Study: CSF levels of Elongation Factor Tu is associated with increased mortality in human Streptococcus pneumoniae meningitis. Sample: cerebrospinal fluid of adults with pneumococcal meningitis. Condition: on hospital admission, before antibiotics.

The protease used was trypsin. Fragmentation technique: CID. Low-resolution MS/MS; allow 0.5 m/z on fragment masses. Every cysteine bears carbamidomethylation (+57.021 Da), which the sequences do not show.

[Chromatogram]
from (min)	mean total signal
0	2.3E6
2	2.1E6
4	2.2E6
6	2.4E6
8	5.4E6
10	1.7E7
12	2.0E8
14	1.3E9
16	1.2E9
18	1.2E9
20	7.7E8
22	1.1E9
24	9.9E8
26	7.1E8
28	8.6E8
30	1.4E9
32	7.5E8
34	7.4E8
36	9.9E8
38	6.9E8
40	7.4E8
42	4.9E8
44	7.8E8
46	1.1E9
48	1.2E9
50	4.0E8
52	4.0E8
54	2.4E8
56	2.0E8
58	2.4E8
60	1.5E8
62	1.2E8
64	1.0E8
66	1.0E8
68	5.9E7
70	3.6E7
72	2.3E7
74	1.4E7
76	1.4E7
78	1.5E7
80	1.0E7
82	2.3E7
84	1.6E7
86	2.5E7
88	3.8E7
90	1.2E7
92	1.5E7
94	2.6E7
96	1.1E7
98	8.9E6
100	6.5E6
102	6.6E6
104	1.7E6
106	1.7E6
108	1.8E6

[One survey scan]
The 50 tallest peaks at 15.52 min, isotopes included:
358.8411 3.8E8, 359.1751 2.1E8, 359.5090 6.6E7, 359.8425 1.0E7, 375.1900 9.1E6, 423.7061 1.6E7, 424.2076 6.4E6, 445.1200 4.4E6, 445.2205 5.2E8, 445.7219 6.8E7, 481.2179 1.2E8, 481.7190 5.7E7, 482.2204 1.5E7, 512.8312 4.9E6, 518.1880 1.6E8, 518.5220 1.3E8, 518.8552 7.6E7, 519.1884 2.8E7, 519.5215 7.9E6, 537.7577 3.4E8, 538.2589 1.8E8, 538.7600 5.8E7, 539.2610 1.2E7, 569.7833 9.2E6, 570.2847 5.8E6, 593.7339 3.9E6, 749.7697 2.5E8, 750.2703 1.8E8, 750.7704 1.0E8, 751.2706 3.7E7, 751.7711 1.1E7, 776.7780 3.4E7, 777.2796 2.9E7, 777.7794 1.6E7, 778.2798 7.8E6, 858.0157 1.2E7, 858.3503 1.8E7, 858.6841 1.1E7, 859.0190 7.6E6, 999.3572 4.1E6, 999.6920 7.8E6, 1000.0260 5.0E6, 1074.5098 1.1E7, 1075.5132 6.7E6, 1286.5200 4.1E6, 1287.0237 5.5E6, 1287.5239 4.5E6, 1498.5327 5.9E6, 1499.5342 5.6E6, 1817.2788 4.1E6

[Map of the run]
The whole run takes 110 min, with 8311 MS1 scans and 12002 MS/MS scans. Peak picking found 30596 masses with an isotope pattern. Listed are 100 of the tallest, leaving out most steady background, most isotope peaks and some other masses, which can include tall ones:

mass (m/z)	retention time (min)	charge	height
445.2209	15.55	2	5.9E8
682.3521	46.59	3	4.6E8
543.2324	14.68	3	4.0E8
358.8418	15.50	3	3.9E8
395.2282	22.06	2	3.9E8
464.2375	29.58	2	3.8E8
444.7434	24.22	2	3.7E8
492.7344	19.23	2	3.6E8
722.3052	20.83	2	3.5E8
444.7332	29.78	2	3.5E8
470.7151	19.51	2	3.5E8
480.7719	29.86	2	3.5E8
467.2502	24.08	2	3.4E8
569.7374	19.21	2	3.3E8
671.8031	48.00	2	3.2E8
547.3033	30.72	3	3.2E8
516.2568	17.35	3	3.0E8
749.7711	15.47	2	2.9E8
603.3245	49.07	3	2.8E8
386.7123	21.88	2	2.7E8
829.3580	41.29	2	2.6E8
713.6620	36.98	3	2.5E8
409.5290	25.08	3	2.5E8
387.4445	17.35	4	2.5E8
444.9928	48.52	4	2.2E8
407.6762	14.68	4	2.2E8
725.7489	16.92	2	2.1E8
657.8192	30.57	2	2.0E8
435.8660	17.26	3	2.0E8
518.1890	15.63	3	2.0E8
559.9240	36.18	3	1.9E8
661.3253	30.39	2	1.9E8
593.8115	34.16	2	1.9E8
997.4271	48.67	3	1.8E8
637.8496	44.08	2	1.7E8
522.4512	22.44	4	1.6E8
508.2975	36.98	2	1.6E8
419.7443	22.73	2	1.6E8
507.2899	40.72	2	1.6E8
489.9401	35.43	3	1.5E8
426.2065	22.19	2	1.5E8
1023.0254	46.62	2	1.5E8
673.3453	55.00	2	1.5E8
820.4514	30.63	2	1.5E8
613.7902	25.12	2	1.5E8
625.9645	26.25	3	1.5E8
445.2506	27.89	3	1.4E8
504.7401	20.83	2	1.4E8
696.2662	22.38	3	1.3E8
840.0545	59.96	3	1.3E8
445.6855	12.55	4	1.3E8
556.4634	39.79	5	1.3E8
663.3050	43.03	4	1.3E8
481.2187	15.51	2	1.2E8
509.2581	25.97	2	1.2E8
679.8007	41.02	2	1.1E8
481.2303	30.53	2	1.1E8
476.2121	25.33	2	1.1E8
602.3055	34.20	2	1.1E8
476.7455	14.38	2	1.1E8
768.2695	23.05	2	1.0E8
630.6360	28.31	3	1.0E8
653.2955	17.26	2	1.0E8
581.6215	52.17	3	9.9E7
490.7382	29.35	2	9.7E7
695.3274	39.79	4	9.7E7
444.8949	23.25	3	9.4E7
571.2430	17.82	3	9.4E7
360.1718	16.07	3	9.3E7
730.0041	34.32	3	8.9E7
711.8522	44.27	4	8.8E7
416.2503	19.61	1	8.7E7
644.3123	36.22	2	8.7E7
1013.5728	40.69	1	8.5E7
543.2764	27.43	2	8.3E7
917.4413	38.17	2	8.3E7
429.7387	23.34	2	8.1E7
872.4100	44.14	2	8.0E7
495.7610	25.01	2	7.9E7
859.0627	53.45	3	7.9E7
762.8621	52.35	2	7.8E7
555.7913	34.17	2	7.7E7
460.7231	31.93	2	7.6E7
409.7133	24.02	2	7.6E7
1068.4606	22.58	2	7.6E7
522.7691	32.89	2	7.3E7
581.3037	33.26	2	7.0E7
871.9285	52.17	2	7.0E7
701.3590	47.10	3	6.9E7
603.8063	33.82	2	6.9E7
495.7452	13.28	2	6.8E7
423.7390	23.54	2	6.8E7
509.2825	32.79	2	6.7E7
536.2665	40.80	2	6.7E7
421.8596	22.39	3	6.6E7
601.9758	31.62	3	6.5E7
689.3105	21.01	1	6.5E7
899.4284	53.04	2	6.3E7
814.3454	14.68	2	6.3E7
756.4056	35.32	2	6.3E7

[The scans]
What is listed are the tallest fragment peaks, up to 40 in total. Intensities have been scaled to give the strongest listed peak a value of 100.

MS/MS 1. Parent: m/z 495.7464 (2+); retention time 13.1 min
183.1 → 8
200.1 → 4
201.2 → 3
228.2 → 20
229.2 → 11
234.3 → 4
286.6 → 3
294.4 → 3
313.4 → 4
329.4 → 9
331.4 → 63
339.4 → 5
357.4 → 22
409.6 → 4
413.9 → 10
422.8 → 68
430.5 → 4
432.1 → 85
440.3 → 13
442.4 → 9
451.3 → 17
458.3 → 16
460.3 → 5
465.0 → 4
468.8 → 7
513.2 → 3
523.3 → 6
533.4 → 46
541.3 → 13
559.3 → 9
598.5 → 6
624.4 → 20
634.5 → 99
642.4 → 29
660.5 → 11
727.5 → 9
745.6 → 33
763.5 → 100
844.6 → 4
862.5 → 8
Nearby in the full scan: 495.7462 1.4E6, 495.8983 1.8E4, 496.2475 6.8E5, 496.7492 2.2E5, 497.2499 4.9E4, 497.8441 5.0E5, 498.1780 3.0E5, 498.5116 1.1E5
Hits:
1. AGVETTTPSK, very high
Protein: Immunoglobulin lambda constant 2 (IGLC2, P0DOY2) (or a close relative)
Peak annotations:
ion	m/z
y7	763.5
y6	634.5
y8(2+) or y4	432.1
y3	331.4
y5	533.4
b7-H2O	642.4
b4	357.4
b3	228.2
y9-H2O(2+)	451.3
b5	458.3
b6-H2O	541.3
b5-H2O	440.3
b7	660.5
a4	329.4
b6	559.3
y8	862.5
y9(2+)	460.3
b4-H2O	339.4
y3-H2O	313.4
a3	200.1
y2	234.3

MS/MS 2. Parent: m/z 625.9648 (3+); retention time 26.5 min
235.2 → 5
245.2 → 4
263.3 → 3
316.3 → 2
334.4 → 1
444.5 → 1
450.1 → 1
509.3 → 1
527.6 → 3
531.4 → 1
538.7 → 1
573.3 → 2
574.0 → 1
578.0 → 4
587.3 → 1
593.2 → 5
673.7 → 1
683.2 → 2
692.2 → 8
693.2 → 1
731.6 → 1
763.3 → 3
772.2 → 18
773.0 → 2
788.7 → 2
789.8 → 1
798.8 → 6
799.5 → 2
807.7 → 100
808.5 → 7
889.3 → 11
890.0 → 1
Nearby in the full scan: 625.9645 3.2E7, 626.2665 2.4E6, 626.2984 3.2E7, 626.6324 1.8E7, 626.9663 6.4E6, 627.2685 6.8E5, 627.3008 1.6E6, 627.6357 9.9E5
Hits:
1. VYACEVTHQGLSSPVTK, very high
Protein: Immunoglobulin kappa light chain (P0DOX7) (or a close relative)
Peak annotations:
ion	m/z
y15(2+)	807.7
y14(2+)	772.2
y16(2+)	889.3
y13(2+)	692.2
y16(3+)	593.2
a2	235.2
b2-H2O	245.2
y11(2+)	578.0
y10(2+)	527.6
b2	263.3
y8	788.7
b10(2+)	573.3
y8 isotope	789.8

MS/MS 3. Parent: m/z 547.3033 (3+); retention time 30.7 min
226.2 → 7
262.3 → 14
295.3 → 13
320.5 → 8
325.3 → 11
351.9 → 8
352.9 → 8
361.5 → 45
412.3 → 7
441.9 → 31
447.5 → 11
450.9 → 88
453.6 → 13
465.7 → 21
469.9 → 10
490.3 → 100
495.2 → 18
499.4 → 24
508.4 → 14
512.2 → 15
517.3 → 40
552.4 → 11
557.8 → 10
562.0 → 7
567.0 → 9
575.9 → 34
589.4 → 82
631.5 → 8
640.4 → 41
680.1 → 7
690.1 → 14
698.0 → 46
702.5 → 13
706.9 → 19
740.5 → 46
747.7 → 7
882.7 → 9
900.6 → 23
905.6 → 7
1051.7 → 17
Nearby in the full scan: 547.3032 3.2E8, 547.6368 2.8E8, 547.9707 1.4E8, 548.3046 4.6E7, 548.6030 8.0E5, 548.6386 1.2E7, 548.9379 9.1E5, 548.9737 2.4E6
Hits:
1. KVPQVSTPTLVEVSR, very high
Protein: Albumin (ALB, P02768)
Peak annotations:
ion	m/z
y4	490.3
y8(2+)	450.9
y5	589.4
y13-H2O(2+)	698.0
b7	740.5
y3	361.5
b12(2+)	640.4
b11(2+)	575.9
y8-H2O(2+)	441.9
y8	900.6
y13(2+)	706.9
b10	1051.7
b13(2+)	690.1
y2	262.3
y6	702.5
y5(2+)	295.3
b3	325.3
b5	552.4
b9(2+)	469.9
y8-H2O	882.7
b11-H2O(2+)	567.0
b6(2+)	320.5
y6(2+)	351.9
b12-H2O(2+)	631.5
y14-H2O(2+)	747.7

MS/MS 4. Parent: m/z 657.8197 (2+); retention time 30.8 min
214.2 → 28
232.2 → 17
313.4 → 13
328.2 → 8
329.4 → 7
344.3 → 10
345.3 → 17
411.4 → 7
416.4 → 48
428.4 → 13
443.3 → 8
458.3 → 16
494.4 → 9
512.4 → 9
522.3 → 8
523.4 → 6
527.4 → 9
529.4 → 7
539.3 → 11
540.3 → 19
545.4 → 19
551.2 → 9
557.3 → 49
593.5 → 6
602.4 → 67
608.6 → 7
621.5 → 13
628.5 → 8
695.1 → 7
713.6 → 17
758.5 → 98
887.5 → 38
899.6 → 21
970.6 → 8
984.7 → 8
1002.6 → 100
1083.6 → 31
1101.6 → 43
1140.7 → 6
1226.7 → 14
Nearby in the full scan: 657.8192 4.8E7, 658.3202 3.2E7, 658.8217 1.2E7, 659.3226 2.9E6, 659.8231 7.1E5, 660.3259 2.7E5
Hits:
1. VNVDEVGGEALGR, very high
Protein: Hemoglobin subunit beta (HBB, P68871) (or a close relative)
Peak annotations:
ion	m/z
y10	1002.6
y8	758.5
y6	602.4
b5	557.3
y4	416.4
y11	1101.6
y9	887.5
b11	1083.6
b2	214.2
b9	899.6
b5-NH3	540.3
y5	545.4
y2	232.2
y3	345.3
b7	713.6
b4	428.4
b3	313.4
b5-H2O	539.3
y5-H2O	527.4
y3-NH3	328.2
b10	970.6
a5	529.4
y12(2+)	608.6
b4-NH3	411.4
b12	1140.7

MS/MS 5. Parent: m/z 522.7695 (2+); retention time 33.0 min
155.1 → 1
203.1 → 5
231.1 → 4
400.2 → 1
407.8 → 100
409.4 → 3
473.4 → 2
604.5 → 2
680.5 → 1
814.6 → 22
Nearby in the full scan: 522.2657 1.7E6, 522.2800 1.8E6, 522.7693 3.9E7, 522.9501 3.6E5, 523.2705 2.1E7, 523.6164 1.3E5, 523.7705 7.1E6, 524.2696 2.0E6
Hits:
1. VMPICLPSK, high
Protein: Haptoglobin (HP, P00738) (or a close relative)
Peak annotations:
ion	m/z
y7(2+)	407.8
y7	814.6
a2	203.1
b2	231.1
y5	604.5
y8(2+)	473.4

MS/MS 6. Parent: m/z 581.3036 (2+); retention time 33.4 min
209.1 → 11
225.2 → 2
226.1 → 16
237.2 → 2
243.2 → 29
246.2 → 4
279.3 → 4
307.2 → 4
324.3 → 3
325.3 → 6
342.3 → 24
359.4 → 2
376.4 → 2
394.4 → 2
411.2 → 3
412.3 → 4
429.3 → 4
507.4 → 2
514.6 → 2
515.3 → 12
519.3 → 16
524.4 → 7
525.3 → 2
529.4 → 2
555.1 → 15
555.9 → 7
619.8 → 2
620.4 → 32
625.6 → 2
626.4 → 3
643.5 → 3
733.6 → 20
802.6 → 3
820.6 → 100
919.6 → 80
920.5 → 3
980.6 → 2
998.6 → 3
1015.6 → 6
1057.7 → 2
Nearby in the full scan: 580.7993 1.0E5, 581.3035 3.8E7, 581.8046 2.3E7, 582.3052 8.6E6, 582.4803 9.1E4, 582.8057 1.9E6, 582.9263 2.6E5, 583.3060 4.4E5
Hits:
1. NQVSLTCLVK, very high
Protein: Immunoglobulin gamma-1 heavy chain (P0DOX5) (or a close relative)
Peak annotations:
ion	m/z
y7	820.6
y8	919.6
y5	620.4
b2	243.2
b3	342.3
y6	733.6
y4	519.3
b2-NH3	226.1
y9-H2O(2+)	515.3
b3-NH3	325.3
b9	1015.6
b4-NH3	412.3
y2	246.2
b4	429.3
y7-H2O	802.6
b6	643.5
y8 isotope	920.5
b3-H2O	324.3
b9-NH3	998.6
b6-NH3	626.4
b6-H2O	625.6
b2-H2O	225.2
y3	359.4

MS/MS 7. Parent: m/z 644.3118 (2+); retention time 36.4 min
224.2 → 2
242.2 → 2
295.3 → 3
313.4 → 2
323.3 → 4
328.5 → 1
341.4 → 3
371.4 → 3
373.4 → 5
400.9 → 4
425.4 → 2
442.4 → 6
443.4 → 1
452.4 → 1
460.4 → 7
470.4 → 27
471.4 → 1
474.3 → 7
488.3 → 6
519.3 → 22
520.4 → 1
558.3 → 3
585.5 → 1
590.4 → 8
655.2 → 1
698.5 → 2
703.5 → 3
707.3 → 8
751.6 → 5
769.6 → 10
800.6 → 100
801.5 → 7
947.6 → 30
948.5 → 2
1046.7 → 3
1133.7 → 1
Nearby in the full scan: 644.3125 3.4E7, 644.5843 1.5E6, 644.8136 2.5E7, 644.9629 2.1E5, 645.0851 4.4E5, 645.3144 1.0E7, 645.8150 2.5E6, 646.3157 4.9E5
Hits:
1. GPSVFPLAPCSR, very high
Protein: Immunoglobulin heavy constant gamma 3 (IGHG3, P01860) (or a close relative)
Peak annotations:
ion	m/z
y7	800.6
y8	947.6
b5-H2O	470.4
y4	519.3
b8	769.6
y5	590.4
y7 isotope	801.5
y8(2+)	474.3
a5	460.4
b5	488.3
b8-H2O	751.6
b4-H2O	323.3
y7(2+)	400.9
y6	703.5
b4	341.4
y9	1046.7
b3-H2O	224.2
y8 isotope	948.5
a4	313.4
b7	698.5
b6	585.5
y4 isotope	520.4

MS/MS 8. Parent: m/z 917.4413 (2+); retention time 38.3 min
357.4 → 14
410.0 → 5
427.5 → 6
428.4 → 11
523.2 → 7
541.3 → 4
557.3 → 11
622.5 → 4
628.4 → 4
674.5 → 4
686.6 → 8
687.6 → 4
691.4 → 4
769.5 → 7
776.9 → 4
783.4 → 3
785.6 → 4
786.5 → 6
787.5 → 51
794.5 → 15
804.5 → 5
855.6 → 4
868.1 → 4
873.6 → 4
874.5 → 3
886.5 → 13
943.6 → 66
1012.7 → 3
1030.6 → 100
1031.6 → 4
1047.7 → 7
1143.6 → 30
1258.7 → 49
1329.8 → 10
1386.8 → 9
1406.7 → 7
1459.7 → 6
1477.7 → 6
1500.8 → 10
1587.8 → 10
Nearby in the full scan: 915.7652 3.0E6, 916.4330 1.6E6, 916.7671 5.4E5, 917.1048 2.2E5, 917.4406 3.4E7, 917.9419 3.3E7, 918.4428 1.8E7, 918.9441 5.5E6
Hits:
1. VFSNGADLSGVTEEAPLK, very high
Protein: Alpha-1-antitrypsin (SERPINA1, P01009)
Peak annotations:
ion	m/z
y10	1030.6
y9	943.6
y7	787.5
y12	1258.7
y11	1143.6
y16(2+)	794.5
y3	357.4
y8	886.5
y5	557.3
y4	428.4
y15	1500.8
y16	1587.8
y13	1329.8
y14	1386.8
y6	686.6
b14	1406.7
b11	1047.7
y7-H2O	769.5
b15-H2O	1459.7
b15	1477.7
b8-H2O	786.5
b8	804.5
y16-H2O(2+)	785.6
b7-NH3	674.5
y17(2+)	868.1
b7	691.4
y10 isotope	1031.6
b9-H2O	873.6
y6 isotope	687.6
y10-H2O	1012.7

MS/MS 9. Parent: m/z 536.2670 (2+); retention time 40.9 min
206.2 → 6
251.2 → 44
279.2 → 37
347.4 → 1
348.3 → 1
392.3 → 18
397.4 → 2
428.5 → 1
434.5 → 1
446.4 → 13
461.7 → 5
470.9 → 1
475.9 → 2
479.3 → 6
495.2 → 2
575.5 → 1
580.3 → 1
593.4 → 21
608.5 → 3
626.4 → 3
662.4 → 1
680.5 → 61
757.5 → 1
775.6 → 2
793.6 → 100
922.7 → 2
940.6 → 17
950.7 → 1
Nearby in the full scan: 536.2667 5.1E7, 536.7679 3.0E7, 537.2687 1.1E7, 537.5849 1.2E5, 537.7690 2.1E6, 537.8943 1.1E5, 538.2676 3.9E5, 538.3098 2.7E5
Hits:
1. MFLSFPTTK, very high
Protein: Hemoglobin subunit alpha (HBA1, P69905) (or a close relative)
Peak annotations:
ion	m/z
y7	793.6
y6	680.5
a2	251.2
b2	279.2
y5	593.4
b3	392.3
y8	940.6
y4	446.4
b4	479.3
b5-H2O	608.5
b5	626.4
y7-H2O	775.6

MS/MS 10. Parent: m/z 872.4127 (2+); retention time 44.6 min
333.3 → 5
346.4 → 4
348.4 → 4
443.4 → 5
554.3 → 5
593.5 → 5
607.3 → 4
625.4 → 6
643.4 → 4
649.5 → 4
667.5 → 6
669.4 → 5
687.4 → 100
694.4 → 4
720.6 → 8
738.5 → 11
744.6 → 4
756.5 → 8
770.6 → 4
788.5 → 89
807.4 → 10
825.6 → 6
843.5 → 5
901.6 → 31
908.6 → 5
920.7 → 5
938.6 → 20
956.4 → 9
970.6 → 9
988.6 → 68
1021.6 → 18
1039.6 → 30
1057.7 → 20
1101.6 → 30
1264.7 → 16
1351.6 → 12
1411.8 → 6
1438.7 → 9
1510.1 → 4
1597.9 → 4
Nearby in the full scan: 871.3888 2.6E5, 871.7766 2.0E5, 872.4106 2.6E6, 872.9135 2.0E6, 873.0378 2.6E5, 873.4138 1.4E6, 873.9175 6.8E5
Hits:
1. YAASSYLSLTPEQWK, very high
Protein: Immunoglobulin lambda-1 light chain (P0DOX8) (or a close relative)
Peak annotations:
ion	m/z
y5	687.4
y6	788.5
y8	988.6
y7	901.6
y9	1101.6
b10-H2O	1039.6
b9-H2O	938.6
b10	1057.7
y10	1264.7
y11	1351.6
b7-H2O	738.5
y12	1438.7
b9	956.4
y8-H2O	970.6
b7	756.5
b8-H2O	825.6
b6-H2O	625.4
y11-H2O(2+)	667.5
b13	1411.8
b8	843.5
y5-H2O	669.4
y3-H2O	443.4
y2	333.3
y6-H2O	770.6
b14	1597.9
b6	643.4

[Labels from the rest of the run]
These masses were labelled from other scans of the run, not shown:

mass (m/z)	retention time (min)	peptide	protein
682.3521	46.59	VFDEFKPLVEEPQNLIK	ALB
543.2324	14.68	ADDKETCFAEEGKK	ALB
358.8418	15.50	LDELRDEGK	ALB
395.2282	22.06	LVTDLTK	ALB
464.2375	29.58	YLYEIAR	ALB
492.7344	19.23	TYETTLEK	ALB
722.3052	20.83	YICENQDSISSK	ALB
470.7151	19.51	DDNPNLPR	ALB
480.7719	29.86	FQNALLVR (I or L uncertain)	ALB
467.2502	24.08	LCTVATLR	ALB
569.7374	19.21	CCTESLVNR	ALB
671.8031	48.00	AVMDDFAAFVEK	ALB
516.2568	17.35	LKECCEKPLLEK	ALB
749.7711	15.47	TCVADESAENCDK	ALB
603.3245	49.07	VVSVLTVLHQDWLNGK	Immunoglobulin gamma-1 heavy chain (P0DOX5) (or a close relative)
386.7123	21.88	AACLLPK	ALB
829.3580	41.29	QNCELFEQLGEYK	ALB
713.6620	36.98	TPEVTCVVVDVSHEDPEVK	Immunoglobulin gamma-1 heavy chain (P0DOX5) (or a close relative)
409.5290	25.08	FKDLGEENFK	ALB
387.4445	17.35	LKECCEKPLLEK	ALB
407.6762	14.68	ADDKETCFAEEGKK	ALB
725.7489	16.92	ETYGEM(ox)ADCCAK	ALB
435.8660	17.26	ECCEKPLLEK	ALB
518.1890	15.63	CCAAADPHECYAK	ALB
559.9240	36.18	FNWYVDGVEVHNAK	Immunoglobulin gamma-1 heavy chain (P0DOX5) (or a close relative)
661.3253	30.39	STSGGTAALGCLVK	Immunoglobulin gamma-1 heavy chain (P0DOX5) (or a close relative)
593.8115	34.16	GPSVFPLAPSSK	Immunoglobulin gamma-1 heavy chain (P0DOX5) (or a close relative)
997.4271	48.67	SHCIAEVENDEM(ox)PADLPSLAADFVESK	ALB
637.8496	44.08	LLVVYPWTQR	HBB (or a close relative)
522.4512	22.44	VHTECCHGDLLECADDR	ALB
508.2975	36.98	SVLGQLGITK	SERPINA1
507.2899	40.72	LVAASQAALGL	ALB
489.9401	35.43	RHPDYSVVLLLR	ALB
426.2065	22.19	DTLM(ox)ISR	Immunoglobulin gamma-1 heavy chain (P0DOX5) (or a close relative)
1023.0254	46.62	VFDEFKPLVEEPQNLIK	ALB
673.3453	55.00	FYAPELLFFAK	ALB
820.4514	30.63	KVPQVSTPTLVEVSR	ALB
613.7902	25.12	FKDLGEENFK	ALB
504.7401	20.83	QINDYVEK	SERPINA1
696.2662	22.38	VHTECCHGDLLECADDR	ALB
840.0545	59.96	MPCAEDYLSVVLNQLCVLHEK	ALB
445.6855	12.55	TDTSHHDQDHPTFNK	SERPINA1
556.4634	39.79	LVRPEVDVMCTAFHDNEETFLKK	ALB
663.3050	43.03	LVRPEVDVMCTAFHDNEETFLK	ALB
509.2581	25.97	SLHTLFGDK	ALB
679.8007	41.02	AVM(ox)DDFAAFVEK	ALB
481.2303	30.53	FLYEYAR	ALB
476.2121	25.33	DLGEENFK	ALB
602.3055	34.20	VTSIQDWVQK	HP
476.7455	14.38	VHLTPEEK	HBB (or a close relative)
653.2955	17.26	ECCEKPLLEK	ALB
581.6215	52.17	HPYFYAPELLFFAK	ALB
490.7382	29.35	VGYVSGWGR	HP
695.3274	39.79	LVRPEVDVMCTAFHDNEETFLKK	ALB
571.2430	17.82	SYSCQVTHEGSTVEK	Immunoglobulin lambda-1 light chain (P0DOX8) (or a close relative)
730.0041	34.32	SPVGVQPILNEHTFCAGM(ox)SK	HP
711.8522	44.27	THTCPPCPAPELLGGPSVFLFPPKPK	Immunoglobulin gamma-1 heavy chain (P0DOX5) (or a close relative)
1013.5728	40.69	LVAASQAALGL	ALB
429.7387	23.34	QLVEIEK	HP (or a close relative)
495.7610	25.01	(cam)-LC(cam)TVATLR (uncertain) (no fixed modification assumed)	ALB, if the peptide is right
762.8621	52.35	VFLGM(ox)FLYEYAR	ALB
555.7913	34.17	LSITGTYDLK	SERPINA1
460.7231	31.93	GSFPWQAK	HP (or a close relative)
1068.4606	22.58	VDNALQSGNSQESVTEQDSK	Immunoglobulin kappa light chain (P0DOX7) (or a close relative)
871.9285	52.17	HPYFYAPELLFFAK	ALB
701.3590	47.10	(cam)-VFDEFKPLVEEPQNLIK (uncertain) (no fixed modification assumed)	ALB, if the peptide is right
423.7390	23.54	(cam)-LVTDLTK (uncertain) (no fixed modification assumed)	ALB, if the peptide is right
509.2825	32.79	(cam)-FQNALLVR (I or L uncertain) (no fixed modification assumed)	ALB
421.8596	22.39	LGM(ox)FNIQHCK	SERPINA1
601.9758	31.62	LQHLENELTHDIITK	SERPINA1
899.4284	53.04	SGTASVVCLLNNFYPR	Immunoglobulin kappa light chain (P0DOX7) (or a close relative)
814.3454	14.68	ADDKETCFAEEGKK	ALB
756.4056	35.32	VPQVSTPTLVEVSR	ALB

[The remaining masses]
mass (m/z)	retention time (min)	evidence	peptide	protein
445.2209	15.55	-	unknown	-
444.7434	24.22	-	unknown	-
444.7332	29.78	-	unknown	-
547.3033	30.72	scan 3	KVPQVSTPTLVEVSR	ALB
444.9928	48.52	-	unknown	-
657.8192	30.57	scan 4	VNVDEVGGEALGR	HBB (or a close relative)
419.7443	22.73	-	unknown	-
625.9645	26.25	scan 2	VYACEVTHQGLSSPVTK	Immunoglobulin kappa light chain (P0DOX7) (or a close relative)
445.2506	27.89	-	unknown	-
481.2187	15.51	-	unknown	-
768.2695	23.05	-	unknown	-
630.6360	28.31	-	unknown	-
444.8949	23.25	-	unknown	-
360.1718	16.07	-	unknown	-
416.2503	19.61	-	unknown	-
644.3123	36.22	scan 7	GPSVFPLAPCSR	IGHG3 (or a close relative)
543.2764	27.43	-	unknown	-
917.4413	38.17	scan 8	VFSNGADLSGVTEEAPLK	SERPINA1
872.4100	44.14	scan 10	YAASSYLSLTPEQWK	Immunoglobulin lambda-1 light chain (P0DOX8) (or a close relative)
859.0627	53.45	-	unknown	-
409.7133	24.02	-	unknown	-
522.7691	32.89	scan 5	VMPICLPSK	HP (or a close relative)
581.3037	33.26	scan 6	NQVSLTCLVK	Immunoglobulin gamma-1 heavy chain (P0DOX5) (or a close relative)
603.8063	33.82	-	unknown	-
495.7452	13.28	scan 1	AGVETTTPSK	IGLC2 (or a close relative)
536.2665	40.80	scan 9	MFLSFPTTK	HBA1 (or a close relative)
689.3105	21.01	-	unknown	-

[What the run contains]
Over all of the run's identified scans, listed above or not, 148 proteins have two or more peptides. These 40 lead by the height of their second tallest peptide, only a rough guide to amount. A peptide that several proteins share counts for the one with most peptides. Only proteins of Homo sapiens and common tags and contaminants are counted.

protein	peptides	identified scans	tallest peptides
Albumin (ALB, P02768)	139	1196	5.2E8 4.6E8 4.4E8
Immunoglobulin gamma-1 heavy chain (P0DOX5)	42	254	2.8E8 2.5E8 1.9E8
Hemoglobin subunit beta (HBB, P68871)	21	82	2.0E8 1.7E8 1.2E8
Alpha-1-antitrypsin (SERPINA1, P01009)	58	385	1.6E8 1.4E8 1.3E8
Hemoglobin subunit alpha (HBA1, P69905)	17	82	1.3E8 1.0E8 6.7E7
Haptoglobin (HP, P00738)	45	164	1.1E8 9.7E7 8.9E7
Immunoglobulin lambda-1 light chain (P0DOX8) (or a close relative)	18	66	9.4E7 8.0E7 1.1E7
Immunoglobulin kappa light chain (P0DOX7)	23	107	1.5E8 7.6E7 6.3E7
Serotransferrin (TF, P02787)	56	177	6.2E7 4.6E7 3.8E7
Alpha-1-acid glycoprotein 1 (ORM1, P02763)	17	46	4.6E7 4.6E7 2.7E7
Alpha-1-antichymotrypsin (SERPINA3, P01011)	25	73	5.1E7 4.0E7 2.8E7
Immunoglobulin heavy constant gamma 3 (IGHG3, P01860)	9	33	8.7E7 3.9E7 3.1E7
Fibrinogen alpha chain (FGA, P02671)	41	91	3.9E7 3.7E7 3.0E7
Immunoglobulin heavy constant gamma 4 (IGHG4, P01861)	8	53	6.1E7 3.6E7 3.4E7
Fibrinogen gamma chain (FGG, P02679)	36	92	3.4E7 3.4E7 3.0E7
Fibrinogen beta chain (FGB, P02675)	39	99	3.5E7 3.1E7 2.8E7
Hemopexin (HPX, P02790)	29	66	2.7E7 2.5E7 1.7E7
Immunoglobulin alpha-2 heavy chain (P0DOX2)	15	24	2.3E7 2.2E7 1.8E7
Immunoglobulin heavy constant mu (IGHM, P01871)	26	70	2.1E7 2.1E7 2.0E7
Apolipoprotein A-I (APOA1, P02647)	29	51	2.4E7 2.1E7 1.6E7
Immunoglobulin heavy constant alpha 1 (IGHA1, P01876)	10	27	4.2E7 2.1E7 1.6E7
Immunoglobulin kappa variable 3-20 (IGKV3-20, P01619)	9	15	4.0E7 1.9E7 1.0E7
Serum amyloid A-1 protein (SAA1, P0DJI8)	14	30	2.4E7 1.8E7 1.7E7
Alpha-2-macroglobulin (A2M, P01023)	78	176	1.9E7 1.6E7 1.6E7
Complement C3 (C3, P01024)	100	176	1.5E7 1.4E7 1.3E7
Immunoglobulin lambda constant 2 (IGLC2, P0DOY2) (or a close relative)	2	24	6.8E7 1.4E7
Alpha-1-acid glycoprotein 2 (ORM2, P19652)	7	14	1.2E7 9.6E6 5.7E6
Ceruloplasmin (CP, P00450)	36	63	9.2E6 8.3E6 7.4E6
Alpha-2-HS-glycoprotein (AHSG, P02765)	10	18	8.2E6 6.7E6 4.6E6
Immunoglobulin kappa variable 3D-20 (IGKV3D-20, A0A0C4DH25)	4	7	9.7E6 6.7E6 2.1E6
Apolipoprotein A-II (APOA2, P02652)	8	18	8.2E6 6.5E6 5.4E6
Vitamin D-binding protein (GC, P02774)	22	36	7.2E6 6.4E6 6.4E6
Immunoglobulin heavy constant gamma 2 (IGHG2, P01859)	7	23	3.8E7 6.3E6 3.1E6
Immunoglobulin heavy variable 5-51 (IGHV5-51, A0A0C4DH38)	7	12	7.9E6 6.1E6 1.2E6
Leucine-rich alpha-2-glycoprotein (LRG1, P02750)	12	27	6.4E6 5.7E6 5.1E6
Actin, cytoplasmic 2 (ACTG1, P63261) (or a close relative)	13	17	6.7E6 5.7E6 4.3E6
Neutrophil defensin 3 (DEFA3, P59666) (or a close relative)	3	7	1.2E7 5.5E6 3.3E5
Alpha-1B-glycoprotein (A1BG, P04217)	14	21	6.6E6 5.2E6 5.0E6
Apolipoprotein D (APOD, P05090)	6	8	6.9E6 5.1E6 3.6E6
Protein S100-A9 (S100A9, P06702)	6	10	6.2E6 4.8E6 3.5E6